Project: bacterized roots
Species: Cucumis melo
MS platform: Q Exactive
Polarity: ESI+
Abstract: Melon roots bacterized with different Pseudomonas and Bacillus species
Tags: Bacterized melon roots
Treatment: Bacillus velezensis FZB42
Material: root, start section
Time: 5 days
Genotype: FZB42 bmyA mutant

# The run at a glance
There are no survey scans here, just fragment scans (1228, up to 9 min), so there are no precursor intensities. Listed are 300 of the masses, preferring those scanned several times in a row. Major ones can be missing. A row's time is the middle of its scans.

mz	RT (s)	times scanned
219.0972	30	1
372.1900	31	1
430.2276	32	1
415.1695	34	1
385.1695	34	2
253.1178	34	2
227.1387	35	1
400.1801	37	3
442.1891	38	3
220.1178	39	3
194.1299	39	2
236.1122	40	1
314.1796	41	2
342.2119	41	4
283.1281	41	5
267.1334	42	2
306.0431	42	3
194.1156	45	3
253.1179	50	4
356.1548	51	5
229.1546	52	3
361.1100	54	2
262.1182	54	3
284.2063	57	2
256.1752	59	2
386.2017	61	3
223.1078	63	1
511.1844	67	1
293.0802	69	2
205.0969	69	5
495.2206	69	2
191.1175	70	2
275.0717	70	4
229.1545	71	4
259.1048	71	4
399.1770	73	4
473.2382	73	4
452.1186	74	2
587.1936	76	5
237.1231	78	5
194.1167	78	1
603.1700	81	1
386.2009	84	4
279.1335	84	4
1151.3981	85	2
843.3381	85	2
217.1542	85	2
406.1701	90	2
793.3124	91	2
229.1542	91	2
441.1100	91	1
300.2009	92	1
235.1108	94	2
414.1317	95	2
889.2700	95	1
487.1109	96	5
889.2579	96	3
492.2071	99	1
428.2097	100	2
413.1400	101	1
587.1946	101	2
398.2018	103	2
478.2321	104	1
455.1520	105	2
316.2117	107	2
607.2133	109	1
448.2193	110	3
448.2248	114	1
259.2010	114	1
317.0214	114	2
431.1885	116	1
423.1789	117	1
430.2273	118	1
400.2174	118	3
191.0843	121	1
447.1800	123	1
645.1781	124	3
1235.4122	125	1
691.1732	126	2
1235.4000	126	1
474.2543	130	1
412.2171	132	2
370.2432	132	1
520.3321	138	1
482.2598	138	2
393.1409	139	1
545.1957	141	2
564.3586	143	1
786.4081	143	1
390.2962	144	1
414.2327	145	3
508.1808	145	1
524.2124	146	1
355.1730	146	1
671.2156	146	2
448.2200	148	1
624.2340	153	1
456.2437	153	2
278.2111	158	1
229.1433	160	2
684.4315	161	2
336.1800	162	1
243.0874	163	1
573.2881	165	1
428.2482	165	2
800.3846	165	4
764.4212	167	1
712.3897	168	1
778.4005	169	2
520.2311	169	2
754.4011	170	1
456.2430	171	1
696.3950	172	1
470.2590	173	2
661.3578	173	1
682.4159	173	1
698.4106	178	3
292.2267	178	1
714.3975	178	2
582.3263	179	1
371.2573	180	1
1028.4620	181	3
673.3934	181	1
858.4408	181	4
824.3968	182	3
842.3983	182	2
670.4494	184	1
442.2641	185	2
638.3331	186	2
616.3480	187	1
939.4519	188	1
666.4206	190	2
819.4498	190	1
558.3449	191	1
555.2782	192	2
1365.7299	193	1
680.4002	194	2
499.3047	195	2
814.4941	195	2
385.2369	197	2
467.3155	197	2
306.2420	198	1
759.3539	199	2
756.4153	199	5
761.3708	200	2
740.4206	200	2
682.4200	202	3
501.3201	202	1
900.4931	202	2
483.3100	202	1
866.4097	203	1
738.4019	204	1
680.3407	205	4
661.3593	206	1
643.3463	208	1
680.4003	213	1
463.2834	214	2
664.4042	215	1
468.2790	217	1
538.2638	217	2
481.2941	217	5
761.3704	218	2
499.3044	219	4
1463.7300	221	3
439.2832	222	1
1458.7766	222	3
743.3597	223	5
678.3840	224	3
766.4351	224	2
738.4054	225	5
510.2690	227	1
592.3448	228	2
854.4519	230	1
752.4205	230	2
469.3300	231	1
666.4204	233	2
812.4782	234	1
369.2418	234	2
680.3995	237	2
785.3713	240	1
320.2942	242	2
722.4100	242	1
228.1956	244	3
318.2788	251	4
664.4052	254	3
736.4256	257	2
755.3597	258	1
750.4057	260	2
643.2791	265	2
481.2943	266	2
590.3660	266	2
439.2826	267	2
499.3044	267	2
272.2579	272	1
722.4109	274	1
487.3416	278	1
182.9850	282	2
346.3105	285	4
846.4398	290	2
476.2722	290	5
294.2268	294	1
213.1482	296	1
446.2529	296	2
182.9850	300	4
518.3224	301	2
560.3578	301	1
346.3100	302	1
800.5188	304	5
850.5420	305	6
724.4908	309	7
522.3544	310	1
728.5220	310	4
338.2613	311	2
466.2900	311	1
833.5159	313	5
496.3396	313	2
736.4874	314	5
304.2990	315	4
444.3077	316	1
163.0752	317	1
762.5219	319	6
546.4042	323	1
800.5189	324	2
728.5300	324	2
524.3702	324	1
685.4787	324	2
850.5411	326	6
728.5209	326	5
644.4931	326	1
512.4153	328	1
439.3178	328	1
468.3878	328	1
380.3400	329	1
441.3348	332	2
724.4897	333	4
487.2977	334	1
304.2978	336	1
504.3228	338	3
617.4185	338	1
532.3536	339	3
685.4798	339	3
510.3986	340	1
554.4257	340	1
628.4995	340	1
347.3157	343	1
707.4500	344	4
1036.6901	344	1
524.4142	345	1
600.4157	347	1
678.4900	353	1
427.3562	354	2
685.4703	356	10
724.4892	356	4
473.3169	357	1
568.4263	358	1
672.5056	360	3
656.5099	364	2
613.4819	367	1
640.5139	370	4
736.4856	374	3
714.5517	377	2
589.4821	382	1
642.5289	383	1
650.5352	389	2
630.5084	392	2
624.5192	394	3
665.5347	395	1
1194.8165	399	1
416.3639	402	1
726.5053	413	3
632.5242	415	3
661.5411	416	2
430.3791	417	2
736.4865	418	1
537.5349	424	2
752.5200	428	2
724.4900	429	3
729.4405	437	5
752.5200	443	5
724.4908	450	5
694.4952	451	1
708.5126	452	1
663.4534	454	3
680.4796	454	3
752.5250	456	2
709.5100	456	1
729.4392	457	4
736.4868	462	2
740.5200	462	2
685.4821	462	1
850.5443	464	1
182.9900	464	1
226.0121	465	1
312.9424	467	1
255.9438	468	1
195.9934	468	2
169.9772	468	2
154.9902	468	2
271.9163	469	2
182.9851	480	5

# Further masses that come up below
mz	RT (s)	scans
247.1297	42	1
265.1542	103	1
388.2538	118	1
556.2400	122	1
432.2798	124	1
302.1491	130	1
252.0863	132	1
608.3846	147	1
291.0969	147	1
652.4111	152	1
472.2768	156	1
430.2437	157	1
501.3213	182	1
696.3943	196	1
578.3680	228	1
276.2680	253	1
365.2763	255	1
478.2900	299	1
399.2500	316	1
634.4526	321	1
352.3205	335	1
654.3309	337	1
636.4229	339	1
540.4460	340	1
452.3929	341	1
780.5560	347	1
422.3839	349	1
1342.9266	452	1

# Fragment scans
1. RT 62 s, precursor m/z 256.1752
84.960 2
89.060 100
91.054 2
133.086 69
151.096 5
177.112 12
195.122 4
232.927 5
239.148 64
[M+NH4]+ of C10H22O6: pentaethylene glycol, OCCOCCOCCOCCOCCO. Class: Organooxygen compounds.
Peak formulas, by exact mass:
239.148 C10H23O6+ (loss of NH3)
177.112 C8H17O4+ (*CCOCCOCCOCCO)
151.096 C6H15O4+ (*OCCOCCOCCO)
133.086 C6H13O3+ (*CCOCCOCCO)
89.060 C4H9O2+ (*CCOCCO)
Chance of each structure for C10H22O6 [M+NH4]+:
pentaethylene glycol, OCCOCCOCCOCCOCCO: 0.91
not listed: 0.09

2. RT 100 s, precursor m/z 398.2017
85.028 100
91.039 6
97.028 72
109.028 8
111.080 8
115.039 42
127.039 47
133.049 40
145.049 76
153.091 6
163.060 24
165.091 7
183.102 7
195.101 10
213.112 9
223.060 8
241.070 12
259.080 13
[M+NH4]+ of C16H28O10; a weak lead is C=C(C)CCOC1OC(COC2OCC(O)C(O)C2O)C(O)C(O)C1O or something close to it. Class: Fatty Acyls.
Peak formulas, by exact mass:
213.112 C11H17O4+
195.101 C11H15O3+
183.102 C10H15O3+
165.091 C10H13O2+
163.060 C6H11O5+
153.091 C9H13O2+
145.049 C6H9O4+
133.049 C5H9O4+
127.039 C6H7O3+
115.039 C5H7O3+
111.080 C7H11O+
109.028 C6H5O2+
97.028 C5H5O2+
91.039 C3H7O3+
85.028 C4H5O2+
Chance of each structure for C16H28O10 [M+NH4]+:
C=C(C)CCOC1OC(COC2OCC(O)C(O)C2O)C(O)C(O)C1O: 0.08
C=C(C)CCOC1OC(COC2OC(CO)C(O)C2O)C(O)C(O)C1O: 0.05
CCC=CCOC1OC(COC2OCC(O)C(O)C2O)C(O)C(O)C1O: 0.05
not listed: 0.82

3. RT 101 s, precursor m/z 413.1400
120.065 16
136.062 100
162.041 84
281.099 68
[M+H]+ of C15H20N6O8, probably N6-Threonylcarbamoyladenosine, CC(O)C(NC(=O)Nc1ncnc2c1ncn2C1OC(CO)C(O)C1O)C(=O)O. Class: Purine nucleosides.
Peak formulas, by exact mass:
281.099 C10H13N6O4+ (*n1cnc2c(NC(=O)NC(C(=O)O)C(C)O)ncnc21)
162.041 C6H4N5O+
136.062 C5H6N5+ protonated adenine
120.065 C4H10NO3+ (*NC(C(=O)O)C(C)O)
Chance of each structure for C15H20N6O8 [M+H]+:
N6-Threonylcarbamoyladenosine, CC(O)C(NC(=O)Nc1ncnc2c1ncn2C1OC(CO)C(O)C1O)C(=O)O: 0.76
not listed: 0.24

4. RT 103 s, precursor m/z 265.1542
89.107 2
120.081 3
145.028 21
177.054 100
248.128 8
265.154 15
[M+H]+ of C14H20N2O3: Feruloylputrescine, COc1cc(C=CC(=O)NCCCCN)ccc1O. Class: Cinnamic acids and derivatives.
Peak formulas, by exact mass:
265.154 precursor
248.128 C14H18NO3+ (loss of NH3)
177.054 C10H9O3+ feruloyl acylium
145.028 C9H5O2+
Chance of each structure for C14H20N2O3 [M+H]+:
Feruloylputrescine, COc1cc(C=CC(=O)NCCCCN)ccc1O: 0.99
not listed: 0.01

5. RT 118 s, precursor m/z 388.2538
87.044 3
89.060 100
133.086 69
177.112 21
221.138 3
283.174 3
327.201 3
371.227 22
[M+NH4]+ of C16H34O9: Octaethylene glycol, OCCOCCOCCOCCOCCOCCOCCOCCO. Class: Organooxygen compounds.
Peak formulas, by exact mass:
371.227 C16H35O9+ (loss of NH3)
177.112 C8H17O4+ (*CCOCCOCCOCCO)
133.086 C6H13O3+ (*CCOCCOCCO)
89.060 C4H9O2+ (*CCOCCO)
Chance of each structure for C16H34O9 [M+NH4]+:
Octaethylene glycol, OCCOCCOCCOCCOCCOCCOCCOCCO: 0.91
not listed: 0.09

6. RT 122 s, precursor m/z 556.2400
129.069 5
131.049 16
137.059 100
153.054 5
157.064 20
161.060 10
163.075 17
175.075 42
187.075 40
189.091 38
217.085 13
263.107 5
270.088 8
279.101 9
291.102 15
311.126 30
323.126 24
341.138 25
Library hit: COc1cc(C(O)C2COC(c3ccc(OC4OC(CO)C(O)C(O)C4O)c(OC)c3)C2CO)ccc1O; C26H34O12; [M+NH4]+. Isomers are not excluded. Belongs to Lignans, neolignans and related compounds > Lignan glycosides.
Peak formulas, by exact mass:
291.102 C19H15O3+
279.101 C18H15O3+
217.085 C13H13O3+
189.091 C12H13O2+
187.075 C12H11O2+
175.075 C11H11O2+
163.075 C10H11O2+
157.064 C11H9O+
153.054 C8H9O3+
137.059 C8H9O2+

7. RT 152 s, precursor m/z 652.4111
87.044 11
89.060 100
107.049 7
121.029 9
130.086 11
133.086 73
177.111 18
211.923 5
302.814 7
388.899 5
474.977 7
[M+NH4]+ of C28H58O15, probably HO-PEG14-OH, OCCOCCOCCOCCOCCOCCOCCOCCOCCOCCOCCOCCOCCOCCO. Class: Organooxygen compounds.
Peak formulas, by exact mass:
177.111 C8H17O4+ (*CCOCCOCCOCCO)
133.086 C6H13O3+ (*CCOCCOCCO)
121.029 C7H5O2+
107.049 C7H7O+
89.060 C4H9O2+ (*CCOCCO)
87.044 C4H7O2+
Chance of each structure for C28H58O15 [M+NH4]+:
HO-PEG14-OH, OCCOCCOCCOCCOCCOCCOCCOCCOCCOCCOCCOCCOCCOCCO: 0.84
not listed: 0.16

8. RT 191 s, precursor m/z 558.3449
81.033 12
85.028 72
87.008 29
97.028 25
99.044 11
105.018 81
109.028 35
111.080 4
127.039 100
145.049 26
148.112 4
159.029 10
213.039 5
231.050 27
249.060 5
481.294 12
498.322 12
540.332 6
[M+H]+ of C32H47NO7; best candidate, uncertain: CC(=O)OC(C)(C)C=CC(=O)C(C)(O)C1C(O)CC2(C)C3CC=C4C(CC(N)C(=O)C4(C)C)C3(C)C(=O)CC12C. Class: Steroids and steroid derivatives. This scan alone may not settle the call.
Peak formulas, by exact mass:
540.332 C32H46NO6+ (loss of H2O)
498.322 C30H44NO5+ (loss of C2H4O2)
481.294 C30H41O5+ (loss of C2H7NO2)
231.050 C9H11O7+
213.039 C9H9O6+
159.029 C6H7O5+
148.112 C10H14N+
145.049 C6H9O4+
127.039 C6H7O3+
111.080 C7H11O+
109.028 C6H5O2+
105.018 C3H5O4+
99.044 C5H7O2+
97.028 C5H5O2+
87.008 C3H3O3+
85.028 C4H5O2+
81.033 C5H5O+
Chance of each structure for C32H47NO7 [M+H]+:
CC(=O)OC(C)(C)C=CC(=O)C(C)(O)C1C(O)CC2(C)C3CC=C4C(CC(N)C(=O)C4(C)C)C3(C)C(=O)CC12C: 0.60
not listed: 0.40

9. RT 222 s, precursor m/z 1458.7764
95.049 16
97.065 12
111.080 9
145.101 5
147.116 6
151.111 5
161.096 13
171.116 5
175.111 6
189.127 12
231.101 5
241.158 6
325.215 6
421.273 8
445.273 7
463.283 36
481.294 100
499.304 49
[2M+NH4]+ of C38H56O13; a weak lead is Cucurbitacin B 2-O-beta-D-glucoside, CC(=O)OC(C)(C)C=CC(=O)C(C)(O)C1C(O)CC2(C)C3CC=C4C(CC(OC5OC(CO)C(O)C(O)C5O)C(=O)C4(C)C)C3(C)C(=O)CC12C or something close to it. Class: Steroids and steroid derivatives. Another ion of the same compound would help confirm this.
Peak formulas, by exact mass:
499.304 C30H43O6+
481.294 C30H41O5+
463.283 C30H39O4+
445.273 C30H37O3+
421.273 C28H37O3+
325.215 C22H29O2+
241.158 C17H21O+
231.101 C14H15O3+
189.127 C13H17O+
175.111 C12H15O+
171.116 C13H15+
161.096 C11H13O+
151.111 C10H15O+
147.116 C11H15+
145.101 C11H13+
111.080 C7H11O+
97.065 C6H9O+
95.049 C6H7O+

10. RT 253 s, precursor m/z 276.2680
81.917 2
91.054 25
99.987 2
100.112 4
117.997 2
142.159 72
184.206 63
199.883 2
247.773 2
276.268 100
[M]+ of C19H34N; best candidate, uncertain: Benzyl-tributylammonium, CCCC[N+](CCCC)(CCCC)Cc1ccccc1. Class: Benzene and substituted derivatives.
Peak formulas, by exact mass:
276.268 precursor
184.206 C12H26N+ (loss of C7H8)
142.159 C9H20N+
100.112 C6H14N+
91.054 C7H7+
Chance of each structure for C19H34N [M]+:
Benzyl-tributylammonium, CCCC[N+](CCCC)(CCCC)Cc1ccccc1: 0.59
not listed: 0.41

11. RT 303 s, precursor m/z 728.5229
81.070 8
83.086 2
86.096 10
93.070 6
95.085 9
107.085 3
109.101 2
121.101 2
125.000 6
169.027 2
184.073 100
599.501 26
Level 3: PC 32:3 | C40H74NO8P | [M+H]+.
Peak formulas, by exact mass:
599.501 C39H67O4+
184.073 C5H15NO4P+
125.000 C2H6O4P+
95.085 C7H11+
93.070 C7H9+
86.096 C5H12N+
81.070 C6H9+

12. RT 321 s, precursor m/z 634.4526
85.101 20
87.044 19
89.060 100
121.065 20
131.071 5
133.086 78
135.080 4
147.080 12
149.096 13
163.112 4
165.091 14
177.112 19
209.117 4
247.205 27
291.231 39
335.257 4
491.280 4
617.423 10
Neutral formula C33H60O10 ([M+NH4]+); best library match Nonoxynol-9, SMILES CCCCCCCCCc1ccc(OCCOCCOCCOCCOCCOCCOCCOCCOCCO)cc1. Compound class: Benzenoids / Phenol ethers.
Peak formulas, by exact mass:
617.423 C33H61O10+ (loss of NH3)
335.257 C21H35O3+ (*CCOCCOCCOc1ccc(CCCCCCCCC)cc1)
291.231 C19H31O2+ (*CCOCCOc1ccc(CCCCCCCCC)cc1)
247.205 C17H27O+ (*CCOc1ccc(CCCCCCCCC)cc1)
209.117 C12H17O3+
177.112 C8H17O4+ (*CCOCCOCCOCCO)
165.091 C10H13O2+
163.112 C11H15O+
149.096 C10H13O+
147.080 C10H11O+
135.080 C9H11O+
133.086 C6H13O3+ (*CCOCCOCCO)
131.071 C6H11O3+
121.065 C8H9O+
89.060 C4H9O2+ (*CCOCCO)
87.044 C4H7O2+
85.101 C6H13+ (*CCCCCC)

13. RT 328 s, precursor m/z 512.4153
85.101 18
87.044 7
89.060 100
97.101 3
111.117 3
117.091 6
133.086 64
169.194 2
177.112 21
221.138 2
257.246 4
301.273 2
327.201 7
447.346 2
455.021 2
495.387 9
Likely Dodecylheptaglycol, CCCCCCCCCCCCOCCOCCOCCOCCOCCOCCOCCO or a close isomer (C26H54O8, [M+NH4]+). Class: Organooxygen compounds.
Peak formulas, by exact mass:
495.387 C26H55O8+ (loss of NH3)
327.201 C14H31O8+
257.246 C16H33O2+
177.112 C8H17O4+
133.086 C6H13O3+
117.091 C6H13O2+
89.060 C4H9O2+
87.044 C4H7O2+
85.101 C6H13+

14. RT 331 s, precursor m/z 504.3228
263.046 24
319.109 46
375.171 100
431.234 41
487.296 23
[M+NH4]+ of C29H43O4P; best candidate, uncertain: CC(C)(C)c1cc2c(c(C(C)(C)C)c1)OP(=O)(O)Oc1c(cc(C(C)(C)C)cc1C(C)(C)C)C2.
Peak formulas, by exact mass:
487.296 C29H44O4P+ (loss of NH3)
431.234 C25H36O4P+ (loss of C4H11N)
375.171 C21H28O4P+
319.109 C17H20O4P+
263.046 C13H12O4P+
Chance of each structure for C29H43O4P [M+NH4]+:
CC(C)(C)c1cc2c(c(C(C)(C)C)c1)OP(=O)(O)Oc1c(cc(C(C)(C)C)cc1C(C)(C)C)C2: 0.63
not listed: 0.37

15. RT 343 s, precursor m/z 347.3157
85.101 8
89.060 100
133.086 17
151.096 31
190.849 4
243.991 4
Likely 2-[2-(2-tetradecoxyethoxy)ethoxy]ethanol, CCCCCCCCCCCCCCOCCOCCOCCO or a close isomer (C20H42O4, [M+H]+). Class: Organooxygen compounds.
Peak formulas, by exact mass:
151.096 C6H15O4+
85.101 C6H13+

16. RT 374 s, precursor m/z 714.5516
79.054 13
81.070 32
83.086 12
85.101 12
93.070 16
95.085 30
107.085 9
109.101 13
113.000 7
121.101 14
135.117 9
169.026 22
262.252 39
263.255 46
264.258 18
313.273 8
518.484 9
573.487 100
Tentatively the lipid HexCer 34:2;O3 (C40H75NO9, [M+H]+).
Peak formulas, by exact mass:
573.487 C37H65O4+
313.273 C19H37O3+
262.252 C18H32N+
135.117 C10H15+
121.101 C9H13+
109.101 C8H13+
107.085 C8H11+
95.085 C7H11+
93.070 C7H9+
85.101 C6H13+
83.086 C6H11+
81.070 C6H9+
79.054 C6H7+

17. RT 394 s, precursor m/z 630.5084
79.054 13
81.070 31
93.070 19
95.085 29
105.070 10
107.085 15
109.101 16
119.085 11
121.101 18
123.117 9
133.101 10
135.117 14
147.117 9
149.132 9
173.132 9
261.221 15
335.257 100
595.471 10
The fragments point to diacylglycerol: DG 18:3_18:3, C39H64O5, [M+NH4]+.
Peak formulas, by exact mass:
595.471 C39H63O4+ (loss of H2O + NH3)
335.257 C21H35O3+
261.221 C18H29O+
173.132 C13H17+
149.132 C11H17+
147.117 C11H15+
135.117 C10H15+
133.101 C10H13+
123.117 C9H15+
121.101 C9H13+
119.085 C9H11+
109.101 C8H13+
107.085 C8H11+
105.070 C8H9+
95.085 C7H11+
93.070 C7H9+
81.070 C6H9+
79.054 C6H7+

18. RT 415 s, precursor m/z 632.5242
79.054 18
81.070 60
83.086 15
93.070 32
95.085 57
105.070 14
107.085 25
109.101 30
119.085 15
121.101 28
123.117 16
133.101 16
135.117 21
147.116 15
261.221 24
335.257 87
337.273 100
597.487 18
diacylglycerol; DG 18:2_18:3; C39H66O5; [M+NH4]+.
Peak formulas, by exact mass:
597.487 C39H65O4+ (loss of H2O + NH3)
337.273 C21H37O3+
335.257 C21H35O3+
261.221 C18H29O+
147.116 C11H15+
135.117 C10H15+
133.101 C10H13+
123.117 C9H15+
121.101 C9H13+
119.085 C9H11+
109.101 C8H13+
107.085 C8H11+
105.070 C8H9+
95.085 C7H11+
93.070 C7H9+
83.086 C6H11+
81.070 C6H9+
79.054 C6H7+

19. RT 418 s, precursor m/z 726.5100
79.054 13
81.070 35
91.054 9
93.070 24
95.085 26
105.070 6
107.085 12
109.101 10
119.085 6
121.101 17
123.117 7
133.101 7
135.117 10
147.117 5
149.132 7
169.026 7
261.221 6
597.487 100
[M+NH4]+ of C40H69O8P; a weak lead is CCC=CCC=CCC=CCCCCCCCC(=O)OC(COC(=O)CCCCCCCC=CCC=CCCCCC)COP(=O)(O)OC or something close to it. Class: Glycerophospholipids.
Peak formulas, by exact mass:
261.221 C18H29O+
169.026 C4H10O5P+
149.132 C11H17+
147.117 C11H15+
135.117 C10H15+
133.101 C10H13+
123.117 C9H15+
121.101 C9H13+
119.085 C9H11+
109.101 C8H13+
107.085 C8H11+
105.070 C8H9+
95.085 C7H11+
93.070 C7H9+
91.054 C7H7+
81.070 C6H9+
79.054 C6H7+

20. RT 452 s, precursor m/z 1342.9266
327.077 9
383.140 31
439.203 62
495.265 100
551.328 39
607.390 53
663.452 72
[2M+NH4]+ of C42H63O4P; best candidate, uncertain: Tris(2,4-di-tert-butylphenyl)phosphate, CC(C)(C)c1ccc(OP(=O)(Oc2ccc(C(C)(C)C)cc2C(C)(C)C)Oc2ccc(C(C)(C)C)cc2C(C)(C)C)c(C(C)(C)C)c1. Another ion of the same compound would help confirm this.
Peak formulas, by exact mass:
383.140 C22H24O4P+
327.077 C18H16O4P+

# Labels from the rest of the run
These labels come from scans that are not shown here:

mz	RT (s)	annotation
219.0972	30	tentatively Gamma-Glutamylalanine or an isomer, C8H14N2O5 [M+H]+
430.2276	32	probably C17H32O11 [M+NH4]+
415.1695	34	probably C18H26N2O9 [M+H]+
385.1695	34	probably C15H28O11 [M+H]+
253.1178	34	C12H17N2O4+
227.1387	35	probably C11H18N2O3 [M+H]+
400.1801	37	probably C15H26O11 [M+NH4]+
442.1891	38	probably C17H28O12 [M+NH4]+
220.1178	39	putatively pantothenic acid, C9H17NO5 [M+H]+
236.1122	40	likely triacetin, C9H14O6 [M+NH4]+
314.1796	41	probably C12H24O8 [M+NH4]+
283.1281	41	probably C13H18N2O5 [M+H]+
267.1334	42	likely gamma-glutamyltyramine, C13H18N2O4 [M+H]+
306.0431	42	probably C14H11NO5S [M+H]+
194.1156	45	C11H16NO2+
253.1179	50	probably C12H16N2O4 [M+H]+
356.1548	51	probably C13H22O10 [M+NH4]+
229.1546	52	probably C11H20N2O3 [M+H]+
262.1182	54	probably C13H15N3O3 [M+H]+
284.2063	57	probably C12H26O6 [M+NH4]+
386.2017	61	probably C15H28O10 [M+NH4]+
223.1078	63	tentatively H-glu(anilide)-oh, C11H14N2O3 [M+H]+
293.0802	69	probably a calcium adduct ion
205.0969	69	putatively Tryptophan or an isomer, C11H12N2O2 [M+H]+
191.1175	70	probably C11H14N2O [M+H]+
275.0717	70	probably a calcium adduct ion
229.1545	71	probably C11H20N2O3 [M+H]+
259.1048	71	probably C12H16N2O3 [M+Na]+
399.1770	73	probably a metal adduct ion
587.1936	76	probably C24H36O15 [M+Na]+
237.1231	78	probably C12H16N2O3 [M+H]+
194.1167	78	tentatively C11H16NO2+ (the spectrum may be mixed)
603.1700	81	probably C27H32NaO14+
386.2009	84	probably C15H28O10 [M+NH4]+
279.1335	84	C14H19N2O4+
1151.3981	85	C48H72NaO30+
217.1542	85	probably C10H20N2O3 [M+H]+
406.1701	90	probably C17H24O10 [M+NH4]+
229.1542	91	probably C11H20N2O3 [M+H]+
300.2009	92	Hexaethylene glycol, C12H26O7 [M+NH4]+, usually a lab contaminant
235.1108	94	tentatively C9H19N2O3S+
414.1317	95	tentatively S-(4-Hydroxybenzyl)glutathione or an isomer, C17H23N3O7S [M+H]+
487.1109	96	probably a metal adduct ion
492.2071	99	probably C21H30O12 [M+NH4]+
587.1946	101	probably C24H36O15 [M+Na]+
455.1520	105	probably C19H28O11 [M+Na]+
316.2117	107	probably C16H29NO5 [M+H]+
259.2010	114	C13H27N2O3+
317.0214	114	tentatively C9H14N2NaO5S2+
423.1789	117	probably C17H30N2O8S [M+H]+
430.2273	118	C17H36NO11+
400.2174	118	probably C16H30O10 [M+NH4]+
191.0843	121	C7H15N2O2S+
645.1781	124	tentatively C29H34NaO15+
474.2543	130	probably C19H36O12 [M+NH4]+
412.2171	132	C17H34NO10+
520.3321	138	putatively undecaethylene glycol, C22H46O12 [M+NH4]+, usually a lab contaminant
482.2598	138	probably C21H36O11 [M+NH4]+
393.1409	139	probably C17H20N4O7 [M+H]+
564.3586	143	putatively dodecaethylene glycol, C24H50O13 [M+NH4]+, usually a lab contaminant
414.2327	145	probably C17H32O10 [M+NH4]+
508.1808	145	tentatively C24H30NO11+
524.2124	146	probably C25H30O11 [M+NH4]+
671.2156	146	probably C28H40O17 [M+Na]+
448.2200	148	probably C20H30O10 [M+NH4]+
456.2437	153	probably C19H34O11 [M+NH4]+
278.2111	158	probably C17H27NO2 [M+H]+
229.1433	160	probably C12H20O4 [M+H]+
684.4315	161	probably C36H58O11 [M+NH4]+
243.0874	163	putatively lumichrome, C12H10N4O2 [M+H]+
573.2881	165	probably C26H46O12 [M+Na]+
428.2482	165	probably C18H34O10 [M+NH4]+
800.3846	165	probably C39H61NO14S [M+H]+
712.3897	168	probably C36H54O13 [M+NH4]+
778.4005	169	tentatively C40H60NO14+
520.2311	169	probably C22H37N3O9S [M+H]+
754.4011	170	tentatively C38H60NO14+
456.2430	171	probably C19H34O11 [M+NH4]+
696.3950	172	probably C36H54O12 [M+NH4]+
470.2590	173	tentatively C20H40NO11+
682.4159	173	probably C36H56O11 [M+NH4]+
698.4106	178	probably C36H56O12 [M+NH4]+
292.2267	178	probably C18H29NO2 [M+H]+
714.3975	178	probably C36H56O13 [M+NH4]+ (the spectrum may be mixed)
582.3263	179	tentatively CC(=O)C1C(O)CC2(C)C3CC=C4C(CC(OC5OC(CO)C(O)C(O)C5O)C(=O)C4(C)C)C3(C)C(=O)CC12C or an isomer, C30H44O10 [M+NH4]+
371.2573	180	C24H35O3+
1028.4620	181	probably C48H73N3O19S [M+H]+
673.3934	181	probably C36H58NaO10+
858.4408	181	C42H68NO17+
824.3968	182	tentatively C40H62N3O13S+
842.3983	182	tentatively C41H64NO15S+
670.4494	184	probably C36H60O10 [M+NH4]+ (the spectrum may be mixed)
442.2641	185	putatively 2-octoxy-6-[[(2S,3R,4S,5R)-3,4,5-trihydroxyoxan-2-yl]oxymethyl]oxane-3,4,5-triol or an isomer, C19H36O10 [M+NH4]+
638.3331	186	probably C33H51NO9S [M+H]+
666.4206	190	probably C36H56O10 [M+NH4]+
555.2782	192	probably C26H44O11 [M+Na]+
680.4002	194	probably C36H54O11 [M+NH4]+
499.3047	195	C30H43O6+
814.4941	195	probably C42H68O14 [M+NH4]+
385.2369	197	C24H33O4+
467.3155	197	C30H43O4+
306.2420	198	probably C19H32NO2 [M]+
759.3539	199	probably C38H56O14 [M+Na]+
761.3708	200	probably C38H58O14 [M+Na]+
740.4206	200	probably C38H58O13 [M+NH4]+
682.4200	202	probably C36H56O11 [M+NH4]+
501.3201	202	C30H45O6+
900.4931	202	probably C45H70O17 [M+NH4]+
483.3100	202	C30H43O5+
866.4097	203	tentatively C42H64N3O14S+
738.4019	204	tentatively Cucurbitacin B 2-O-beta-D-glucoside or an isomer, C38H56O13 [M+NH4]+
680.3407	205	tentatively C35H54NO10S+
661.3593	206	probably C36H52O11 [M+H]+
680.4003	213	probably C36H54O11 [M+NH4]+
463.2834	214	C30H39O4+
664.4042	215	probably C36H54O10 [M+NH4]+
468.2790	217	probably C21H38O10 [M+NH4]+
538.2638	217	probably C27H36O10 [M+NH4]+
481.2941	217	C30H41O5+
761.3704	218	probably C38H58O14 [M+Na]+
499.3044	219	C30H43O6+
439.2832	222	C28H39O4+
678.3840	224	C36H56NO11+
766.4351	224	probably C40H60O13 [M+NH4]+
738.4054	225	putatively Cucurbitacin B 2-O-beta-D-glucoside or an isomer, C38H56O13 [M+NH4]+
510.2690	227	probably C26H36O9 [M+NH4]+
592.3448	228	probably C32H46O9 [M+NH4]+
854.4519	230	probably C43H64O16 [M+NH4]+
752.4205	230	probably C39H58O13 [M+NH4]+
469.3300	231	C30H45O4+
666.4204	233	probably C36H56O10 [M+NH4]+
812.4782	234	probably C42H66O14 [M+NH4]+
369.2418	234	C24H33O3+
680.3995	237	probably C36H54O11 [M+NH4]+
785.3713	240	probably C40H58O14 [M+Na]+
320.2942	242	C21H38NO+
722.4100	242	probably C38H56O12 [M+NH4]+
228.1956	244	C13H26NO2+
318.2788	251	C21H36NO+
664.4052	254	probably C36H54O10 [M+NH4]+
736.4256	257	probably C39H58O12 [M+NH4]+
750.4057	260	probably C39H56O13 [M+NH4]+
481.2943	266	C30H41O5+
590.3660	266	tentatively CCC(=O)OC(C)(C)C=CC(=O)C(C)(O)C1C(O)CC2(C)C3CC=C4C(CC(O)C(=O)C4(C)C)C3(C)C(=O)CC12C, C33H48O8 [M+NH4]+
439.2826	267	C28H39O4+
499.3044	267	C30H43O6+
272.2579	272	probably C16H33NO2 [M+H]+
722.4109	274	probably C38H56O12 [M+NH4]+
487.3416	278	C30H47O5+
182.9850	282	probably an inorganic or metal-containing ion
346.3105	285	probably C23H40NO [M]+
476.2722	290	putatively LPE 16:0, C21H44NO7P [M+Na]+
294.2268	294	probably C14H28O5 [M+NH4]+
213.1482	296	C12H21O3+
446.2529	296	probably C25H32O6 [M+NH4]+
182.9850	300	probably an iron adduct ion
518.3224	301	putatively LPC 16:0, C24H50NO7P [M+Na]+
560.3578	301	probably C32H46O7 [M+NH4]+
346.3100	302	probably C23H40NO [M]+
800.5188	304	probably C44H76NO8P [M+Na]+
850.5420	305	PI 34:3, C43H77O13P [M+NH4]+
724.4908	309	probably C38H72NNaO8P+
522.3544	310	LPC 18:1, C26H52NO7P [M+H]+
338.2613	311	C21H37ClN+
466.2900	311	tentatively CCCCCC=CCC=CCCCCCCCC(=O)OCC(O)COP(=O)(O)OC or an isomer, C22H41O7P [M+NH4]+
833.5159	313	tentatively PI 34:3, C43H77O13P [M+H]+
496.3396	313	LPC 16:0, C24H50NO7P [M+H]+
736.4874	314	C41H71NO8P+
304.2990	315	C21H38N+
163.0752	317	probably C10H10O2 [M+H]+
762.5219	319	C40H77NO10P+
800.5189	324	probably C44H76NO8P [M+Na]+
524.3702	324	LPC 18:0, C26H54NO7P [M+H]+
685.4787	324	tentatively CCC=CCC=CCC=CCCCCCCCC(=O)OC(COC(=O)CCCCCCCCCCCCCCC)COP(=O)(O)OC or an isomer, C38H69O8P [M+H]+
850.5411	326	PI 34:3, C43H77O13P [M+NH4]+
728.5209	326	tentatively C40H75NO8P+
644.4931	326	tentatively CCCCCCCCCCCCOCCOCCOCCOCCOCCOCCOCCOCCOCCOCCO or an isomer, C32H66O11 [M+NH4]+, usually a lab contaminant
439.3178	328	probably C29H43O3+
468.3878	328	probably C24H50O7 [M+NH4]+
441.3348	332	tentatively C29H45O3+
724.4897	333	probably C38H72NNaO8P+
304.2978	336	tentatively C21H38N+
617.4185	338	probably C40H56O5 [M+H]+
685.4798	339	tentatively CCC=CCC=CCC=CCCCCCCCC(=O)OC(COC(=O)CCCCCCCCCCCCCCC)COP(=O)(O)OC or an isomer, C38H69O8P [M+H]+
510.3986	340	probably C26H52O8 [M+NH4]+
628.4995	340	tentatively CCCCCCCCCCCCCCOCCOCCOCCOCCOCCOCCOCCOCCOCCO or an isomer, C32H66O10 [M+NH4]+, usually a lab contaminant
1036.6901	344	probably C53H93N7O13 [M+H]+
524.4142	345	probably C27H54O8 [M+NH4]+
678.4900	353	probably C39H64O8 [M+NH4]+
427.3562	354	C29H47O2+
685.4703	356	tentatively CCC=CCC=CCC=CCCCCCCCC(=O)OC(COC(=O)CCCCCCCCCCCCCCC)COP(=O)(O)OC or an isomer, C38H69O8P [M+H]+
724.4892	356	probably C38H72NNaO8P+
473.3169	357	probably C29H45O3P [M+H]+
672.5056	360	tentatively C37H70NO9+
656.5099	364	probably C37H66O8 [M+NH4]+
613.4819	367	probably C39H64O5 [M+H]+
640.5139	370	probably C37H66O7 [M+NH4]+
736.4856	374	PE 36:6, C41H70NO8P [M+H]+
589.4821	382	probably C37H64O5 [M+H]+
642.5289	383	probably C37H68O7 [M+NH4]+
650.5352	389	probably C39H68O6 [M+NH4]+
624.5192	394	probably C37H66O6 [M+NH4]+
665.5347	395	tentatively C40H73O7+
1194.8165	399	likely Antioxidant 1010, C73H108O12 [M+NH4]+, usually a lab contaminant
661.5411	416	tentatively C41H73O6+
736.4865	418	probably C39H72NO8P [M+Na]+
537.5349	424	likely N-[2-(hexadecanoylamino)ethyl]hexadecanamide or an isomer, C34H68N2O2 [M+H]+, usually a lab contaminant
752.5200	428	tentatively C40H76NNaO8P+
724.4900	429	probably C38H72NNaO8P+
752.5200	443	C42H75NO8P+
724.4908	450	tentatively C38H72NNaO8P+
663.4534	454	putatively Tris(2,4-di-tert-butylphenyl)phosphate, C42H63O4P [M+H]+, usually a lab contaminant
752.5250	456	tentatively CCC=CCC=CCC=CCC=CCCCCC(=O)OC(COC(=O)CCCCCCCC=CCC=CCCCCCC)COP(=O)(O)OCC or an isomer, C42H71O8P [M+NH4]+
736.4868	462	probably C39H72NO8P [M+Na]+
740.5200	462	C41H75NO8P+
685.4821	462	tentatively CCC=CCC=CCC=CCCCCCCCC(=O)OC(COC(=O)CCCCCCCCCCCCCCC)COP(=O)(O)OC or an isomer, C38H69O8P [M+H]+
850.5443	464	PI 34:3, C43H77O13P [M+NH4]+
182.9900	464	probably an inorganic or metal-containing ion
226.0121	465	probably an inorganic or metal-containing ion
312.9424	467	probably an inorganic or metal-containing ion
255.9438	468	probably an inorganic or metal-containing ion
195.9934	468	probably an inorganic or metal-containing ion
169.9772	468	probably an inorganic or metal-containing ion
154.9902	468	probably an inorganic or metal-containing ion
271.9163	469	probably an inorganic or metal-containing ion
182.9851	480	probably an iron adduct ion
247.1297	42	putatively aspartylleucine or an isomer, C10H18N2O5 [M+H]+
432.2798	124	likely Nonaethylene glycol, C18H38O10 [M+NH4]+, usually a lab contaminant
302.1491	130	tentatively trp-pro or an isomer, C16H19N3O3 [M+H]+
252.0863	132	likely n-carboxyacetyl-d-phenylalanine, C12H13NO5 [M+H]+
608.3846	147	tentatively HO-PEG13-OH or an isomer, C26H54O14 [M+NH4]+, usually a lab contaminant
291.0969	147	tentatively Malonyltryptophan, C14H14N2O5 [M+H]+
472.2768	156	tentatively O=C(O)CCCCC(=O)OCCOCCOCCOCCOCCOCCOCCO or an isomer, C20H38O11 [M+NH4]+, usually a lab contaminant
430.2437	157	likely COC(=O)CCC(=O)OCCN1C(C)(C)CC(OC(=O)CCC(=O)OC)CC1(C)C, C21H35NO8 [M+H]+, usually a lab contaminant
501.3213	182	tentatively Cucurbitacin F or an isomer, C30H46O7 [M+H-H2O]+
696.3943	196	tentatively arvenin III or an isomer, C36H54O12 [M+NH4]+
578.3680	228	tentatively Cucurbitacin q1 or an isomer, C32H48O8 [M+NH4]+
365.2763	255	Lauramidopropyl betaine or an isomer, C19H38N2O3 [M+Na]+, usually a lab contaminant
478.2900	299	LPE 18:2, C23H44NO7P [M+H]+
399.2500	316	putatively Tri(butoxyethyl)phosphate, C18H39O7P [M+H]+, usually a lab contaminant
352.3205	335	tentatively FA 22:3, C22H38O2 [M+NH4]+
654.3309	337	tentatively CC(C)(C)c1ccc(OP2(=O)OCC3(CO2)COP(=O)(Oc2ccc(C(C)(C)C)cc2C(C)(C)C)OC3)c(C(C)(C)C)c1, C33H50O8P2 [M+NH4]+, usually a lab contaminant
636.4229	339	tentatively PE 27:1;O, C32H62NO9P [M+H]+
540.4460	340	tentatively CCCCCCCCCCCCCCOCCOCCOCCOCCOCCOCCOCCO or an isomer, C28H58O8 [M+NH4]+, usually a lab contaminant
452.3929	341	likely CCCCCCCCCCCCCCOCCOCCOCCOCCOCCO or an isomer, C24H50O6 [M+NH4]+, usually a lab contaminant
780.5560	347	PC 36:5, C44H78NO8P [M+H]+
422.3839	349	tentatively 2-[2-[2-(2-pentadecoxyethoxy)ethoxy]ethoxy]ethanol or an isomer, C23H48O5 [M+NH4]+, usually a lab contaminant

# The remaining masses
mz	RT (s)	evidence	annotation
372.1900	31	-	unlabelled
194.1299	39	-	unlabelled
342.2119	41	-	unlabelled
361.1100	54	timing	probably [M+Na]+ of the molecule that gives 356.1548 (C13H22O10)
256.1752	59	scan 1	pentaethylene glycol, C10H22O6 [M+NH4]+, usually a lab contaminant
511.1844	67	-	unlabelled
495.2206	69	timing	probably [2M+Na]+ of the molecule that gives 259.1048 (C12H16N2O3)
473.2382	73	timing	probably [2M+H]+ of the molecule that gives 237.1231 (C12H16N2O3)
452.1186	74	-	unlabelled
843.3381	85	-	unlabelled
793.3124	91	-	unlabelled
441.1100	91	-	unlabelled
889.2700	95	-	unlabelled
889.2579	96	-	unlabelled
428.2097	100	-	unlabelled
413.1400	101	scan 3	likely N6-Threonylcarbamoyladenosine, C15H20N6O8 [M+H]+
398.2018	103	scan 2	tentatively C=C(C)CCOC1OC(COC2OCC(O)C(O)C2O)C(O)C(O)C1O or an isomer, C16H28O10 [M+NH4]+
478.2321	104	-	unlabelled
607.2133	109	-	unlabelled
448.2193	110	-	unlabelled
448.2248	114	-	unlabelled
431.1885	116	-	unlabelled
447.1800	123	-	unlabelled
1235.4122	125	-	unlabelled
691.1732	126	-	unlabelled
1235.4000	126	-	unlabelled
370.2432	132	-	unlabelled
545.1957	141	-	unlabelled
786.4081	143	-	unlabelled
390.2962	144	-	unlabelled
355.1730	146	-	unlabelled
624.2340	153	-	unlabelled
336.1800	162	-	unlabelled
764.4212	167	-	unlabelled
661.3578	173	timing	probably [M+H-H2O]+ of the molecule that gives 696.3950 (C36H54O12)
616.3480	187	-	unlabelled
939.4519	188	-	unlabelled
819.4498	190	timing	probably [M+Na]+ of the molecule that gives 814.4941 (C42H68O14)
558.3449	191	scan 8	tentatively CC(=O)OC(C)(C)C=CC(=O)C(C)(O)C1C(O)CC2(C)C3CC=C4C(CC(N)C(=O)C4(C)C)C3(C)C(=O)CC12C, C32H47NO7 [M+H]+
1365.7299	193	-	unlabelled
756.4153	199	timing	probably [M+NH4]+ of the molecule that gives 761.3708 (C38H58O14)
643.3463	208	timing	probably [M+H-H2O]+ of the molecule that gives 661.3593 (C36H52O11)
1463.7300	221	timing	probably [2M+Na]+ of the molecule that gives 738.4054 (putatively Cucurbitacin B 2-O-beta-D-glucoside or an isomer)
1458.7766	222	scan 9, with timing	probably [2M+NH4]+ of the molecule that gives 738.4054 (putatively Cucurbitacin B 2-O-beta-D-glucoside or an isomer)
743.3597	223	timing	probably [M+Na]+ of the molecule that gives 738.4054 (putatively Cucurbitacin B 2-O-beta-D-glucoside or an isomer)
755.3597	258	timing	probably [M+Na]+ of the molecule that gives 750.4057 (C39H56O13)
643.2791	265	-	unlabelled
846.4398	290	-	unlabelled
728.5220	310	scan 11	PC 32:3, C40H74NO8P [M+H]+
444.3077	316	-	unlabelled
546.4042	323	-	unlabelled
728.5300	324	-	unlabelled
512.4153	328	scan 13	likely Dodecylheptaglycol or an isomer, C26H54O8 [M+NH4]+, usually a lab contaminant
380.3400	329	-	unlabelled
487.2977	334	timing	probably [M+H]+ of the molecule that gives 504.3228 (C29H43O4P), usually a lab contaminant
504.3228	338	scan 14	tentatively CC(C)(C)c1cc2c(c(C(C)(C)C)c1)OP(=O)(O)Oc1c(cc(C(C)(C)C)cc1C(C)(C)C)C2, C29H43O4P [M+NH4]+, usually a lab contaminant
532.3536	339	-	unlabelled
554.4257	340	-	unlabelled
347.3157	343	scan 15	likely 2-[2-(2-tetradecoxyethoxy)ethoxy]ethanol or an isomer, C20H42O4 [M+H]+, usually a lab contaminant
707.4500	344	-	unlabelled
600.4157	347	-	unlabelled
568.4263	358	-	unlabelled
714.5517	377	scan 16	tentatively HexCer 34:2;O3, C40H75NO9 [M+H]+
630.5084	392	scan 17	DG 18:3_18:3, C39H64O5 [M+NH4]+
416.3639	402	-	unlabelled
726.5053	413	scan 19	tentatively CCC=CCC=CCC=CCCCCCCCC(=O)OC(COC(=O)CCCCCCCC=CCC=CCCCCC)COP(=O)(O)OC or an isomer, C40H69O8P [M+NH4]+
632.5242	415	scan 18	DG 18:2_18:3, C39H66O5 [M+NH4]+
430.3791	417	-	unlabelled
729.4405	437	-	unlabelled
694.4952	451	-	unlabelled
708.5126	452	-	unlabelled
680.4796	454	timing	probably [M+NH4]+ of the molecule that gives 663.4534 (putatively Tris(2,4-di-tert-butylphenyl)phosphate), usually a lab contaminant
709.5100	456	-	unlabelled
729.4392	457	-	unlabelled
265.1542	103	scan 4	Feruloylputrescine, C14H20N2O3 [M+H]+
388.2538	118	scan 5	Octaethylene glycol, C16H34O9 [M+NH4]+, usually a lab contaminant
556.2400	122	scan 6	putatively COc1cc(C(O)C2COC(c3ccc(OC4OC(CO)C(O)C(O)C4O)c(OC)c3)C2CO)ccc1O or an isomer, C26H34O12 [M+NH4]+
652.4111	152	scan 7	likely HO-PEG14-OH, C28H58O15 [M+NH4]+, usually a lab contaminant
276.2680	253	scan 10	tentatively Benzyl-tributylammonium, C19H34N [M]+, usually a lab contaminant
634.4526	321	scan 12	putatively Nonoxynol-9, C33H60O10 [M+NH4]+, usually a lab contaminant
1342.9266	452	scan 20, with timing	probably [2M+NH4]+ of the molecule that gives 663.4534 (putatively Tris(2,4-di-tert-butylphenyl)phosphate), usually a lab contaminant

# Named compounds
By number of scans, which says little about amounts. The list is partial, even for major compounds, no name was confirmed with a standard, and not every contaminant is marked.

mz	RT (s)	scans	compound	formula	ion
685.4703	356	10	tentatively CCC=CCC=CCC=CCCCCCCCC(=O)OC(COC(=O)CCCCCCCCCCCCCCC)COP(=O)(O)OC or an isomer	C38H69O8P	[M+H]+
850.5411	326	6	PI 34:3	C43H77O13P	[M+NH4]+
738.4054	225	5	putatively Cucurbitacin B 2-O-beta-D-glucoside or an isomer	C38H56O13	[M+NH4]+
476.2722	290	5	putatively LPE 16:0	C21H44NO7P	[M+Na]+
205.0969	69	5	putatively Tryptophan or an isomer	C11H12N2O2	[M+H]+
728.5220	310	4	PC 32:3	C40H74NO8P	[M+H]+
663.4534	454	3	putatively Tris(2,4-di-tert-butylphenyl)phosphate, usually a lab contaminant	C42H63O4P	[M+H]+
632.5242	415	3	DG 18:2_18:3	C39H66O5	[M+NH4]+
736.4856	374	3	PE 36:6	C41H70NO8P	[M+H]+
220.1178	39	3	putatively pantothenic acid	C9H17NO5	[M+H]+
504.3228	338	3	tentatively CC(C)(C)c1cc2c(c(C(C)(C)C)c1)OP(=O)(O)Oc1c(cc(C(C)(C)C)cc1C(C)(C)C)C2, usually a lab contaminant	C29H43O4P	[M+NH4]+
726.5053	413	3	tentatively CCC=CCC=CCC=CCCCCCCCC(=O)OC(COC(=O)CCCCCCCC=CCC=CCCCCC)COP(=O)(O)OC or an isomer	C40H69O8P	[M+NH4]+
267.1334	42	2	likely gamma-glutamyltyramine	C13H18N2O4	[M+H]+
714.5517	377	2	tentatively HexCer 34:2;O3	C40H75NO9	[M+H]+
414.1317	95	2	tentatively S-(4-Hydroxybenzyl)glutathione or an isomer	C17H23N3O7S	[M+H]+
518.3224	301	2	putatively LPC 16:0	C24H50NO7P	[M+Na]+
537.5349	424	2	likely N-[2-(hexadecanoylamino)ethyl]hexadecanamide or an isomer, usually a lab contaminant	C34H68N2O2	[M+H]+
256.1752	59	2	pentaethylene glycol, usually a lab contaminant	C10H22O6	[M+NH4]+
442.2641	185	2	putatively 2-octoxy-6-[[(2S,3R,4S,5R)-3,4,5-trihydroxyoxan-2-yl]oxymethyl]oxane-3,4,5-triol or an isomer	C19H36O10	[M+NH4]+
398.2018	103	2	tentatively C=C(C)CCOC1OC(COC2OCC(O)C(O)C2O)C(O)C(O)C1O or an isomer	C16H28O10	[M+NH4]+
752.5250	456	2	tentatively CCC=CCC=CCC=CCC=CCCCCC(=O)OC(COC(=O)CCCCCCCC=CCC=CCCCCCC)COP(=O)(O)OCC or an isomer	C42H71O8P	[M+NH4]+
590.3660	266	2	tentatively CCC(=O)OC(C)(C)C=CC(=O)C(C)(O)C1C(O)CC2(C)C3CC=C4C(CC(O)C(=O)C4(C)C)C3(C)C(=O)CC12C	C33H48O8	[M+NH4]+
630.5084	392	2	DG 18:3_18:3	C39H64O5	[M+NH4]+
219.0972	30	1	tentatively Gamma-Glutamylalanine or an isomer	C8H14N2O5	[M+H]+
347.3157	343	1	likely 2-[2-(2-tetradecoxyethoxy)ethoxy]ethanol or an isomer, usually a lab contaminant	C20H42O4	[M+H]+
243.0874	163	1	putatively lumichrome	C12H10N4O2	[M+H]+
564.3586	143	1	putatively dodecaethylene glycol, usually a lab contaminant	C24H50O13	[M+NH4]+
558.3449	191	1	tentatively CC(=O)OC(C)(C)C=CC(=O)C(C)(O)C1C(O)CC2(C)C3CC=C4C(CC(N)C(=O)C4(C)C)C3(C)C(=O)CC12C	C32H47NO7	[M+H]+
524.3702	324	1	LPC 18:0	C26H54NO7P	[M+H]+
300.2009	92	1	Hexaethylene glycol, usually a lab contaminant	C12H26O7	[M+NH4]+
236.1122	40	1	likely triacetin	C9H14O6	[M+NH4]+
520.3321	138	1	putatively undecaethylene glycol, usually a lab contaminant	C22H46O12	[M+NH4]+
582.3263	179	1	tentatively CC(=O)C1C(O)CC2(C)C3CC=C4C(CC(OC5OC(CO)C(O)C(O)C5O)C(=O)C4(C)C)C3(C)C(=O)CC12C or an isomer	C30H44O10	[M+NH4]+
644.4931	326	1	tentatively CCCCCCCCCCCCOCCOCCOCCOCCOCCOCCOCCOCCOCCOCCO or an isomer, usually a lab contaminant	C32H66O11	[M+NH4]+
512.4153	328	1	likely Dodecylheptaglycol or an isomer, usually a lab contaminant	C26H54O8	[M+NH4]+
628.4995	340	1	tentatively CCCCCCCCCCCCCCOCCOCCOCCOCCOCCOCCOCCOCCOCCO or an isomer, usually a lab contaminant	C32H66O10	[M+NH4]+
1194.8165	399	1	likely Antioxidant 1010, usually a lab contaminant	C73H108O12	[M+NH4]+
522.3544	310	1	LPC 18:1	C26H52NO7P	[M+H]+
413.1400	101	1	likely N6-Threonylcarbamoyladenosine	C15H20N6O8	[M+H]+
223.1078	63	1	tentatively H-glu(anilide)-oh	C11H14N2O3	[M+H]+
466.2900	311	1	tentatively CCCCCC=CCC=CCCCCCCCC(=O)OCC(O)COP(=O)(O)OC or an isomer	C22H41O7P	[M+NH4]+
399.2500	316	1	putatively Tri(butoxyethyl)phosphate, usually a lab contaminant	C18H39O7P	[M+H]+
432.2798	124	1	likely Nonaethylene glycol, usually a lab contaminant	C18H38O10	[M+NH4]+
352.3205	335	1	tentatively FA 22:3	C22H38O2	[M+NH4]+
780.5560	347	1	PC 36:5	C44H78NO8P	[M+H]+
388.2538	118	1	Octaethylene glycol, usually a lab contaminant	C16H34O9	[M+NH4]+
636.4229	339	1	tentatively PE 27:1;O	C32H62NO9P	[M+H]+
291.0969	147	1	tentatively Malonyltryptophan	C14H14N2O5	[M+H]+
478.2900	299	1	LPE 18:2	C23H44NO7P	[M+H]+
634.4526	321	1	putatively Nonoxynol-9, usually a lab contaminant	C33H60O10	[M+NH4]+
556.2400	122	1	putatively COc1cc(C(O)C2COC(c3ccc(OC4OC(CO)C(O)C(O)C4O)c(OC)c3)C2CO)ccc1O or an isomer	C26H34O12	[M+NH4]+
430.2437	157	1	likely COC(=O)CCC(=O)OCCN1C(C)(C)CC(OC(=O)CCC(=O)OC)CC1(C)C, usually a lab contaminant	C21H35NO8	[M+H]+
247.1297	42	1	putatively aspartylleucine or an isomer	C10H18N2O5	[M+H]+
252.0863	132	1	likely n-carboxyacetyl-d-phenylalanine	C12H13NO5	[M+H]+
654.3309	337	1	tentatively CC(C)(C)c1ccc(OP2(=O)OCC3(CO2)COP(=O)(Oc2ccc(C(C)(C)C)cc2C(C)(C)C)OC3)c(C(C)(C)C)c1, usually a lab contaminant	C33H50O8P2	[M+NH4]+
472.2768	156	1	tentatively O=C(O)CCCCC(=O)OCCOCCOCCOCCOCCOCCOCCO or an isomer, usually a lab contaminant	C20H38O11	[M+NH4]+
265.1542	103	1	Feruloylputrescine	C14H20N2O3	[M+H]+
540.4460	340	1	tentatively CCCCCCCCCCCCCCOCCOCCOCCOCCOCCOCCOCCO or an isomer, usually a lab contaminant	C28H58O8	[M+NH4]+
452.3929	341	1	likely CCCCCCCCCCCCCCOCCOCCOCCOCCOCCO or an isomer, usually a lab contaminant	C24H50O6	[M+NH4]+
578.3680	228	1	tentatively Cucurbitacin q1 or an isomer	C32H48O8	[M+NH4]+
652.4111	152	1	likely HO-PEG14-OH, usually a lab contaminant	C28H58O15	[M+NH4]+
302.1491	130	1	tentatively trp-pro or an isomer	C16H19N3O3	[M+H]+
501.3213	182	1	tentatively Cucurbitacin F or an isomer	C30H46O7	[M+H-H2O]+
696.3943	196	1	tentatively arvenin III or an isomer	C36H54O12	[M+NH4]+
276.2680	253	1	tentatively Benzyl-tributylammonium, usually a lab contaminant	C19H34N	[M]+
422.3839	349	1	tentatively 2-[2-[2-(2-pentadecoxyethoxy)ethoxy]ethoxy]ethanol or an isomer, usually a lab contaminant	C23H48O5	[M+NH4]+
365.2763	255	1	Lauramidopropyl betaine or an isomer, usually a lab contaminant	C19H38N2O3	[M+Na]+
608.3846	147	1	tentatively HO-PEG13-OH or an isomer, usually a lab contaminant	C26H54O14	[M+NH4]+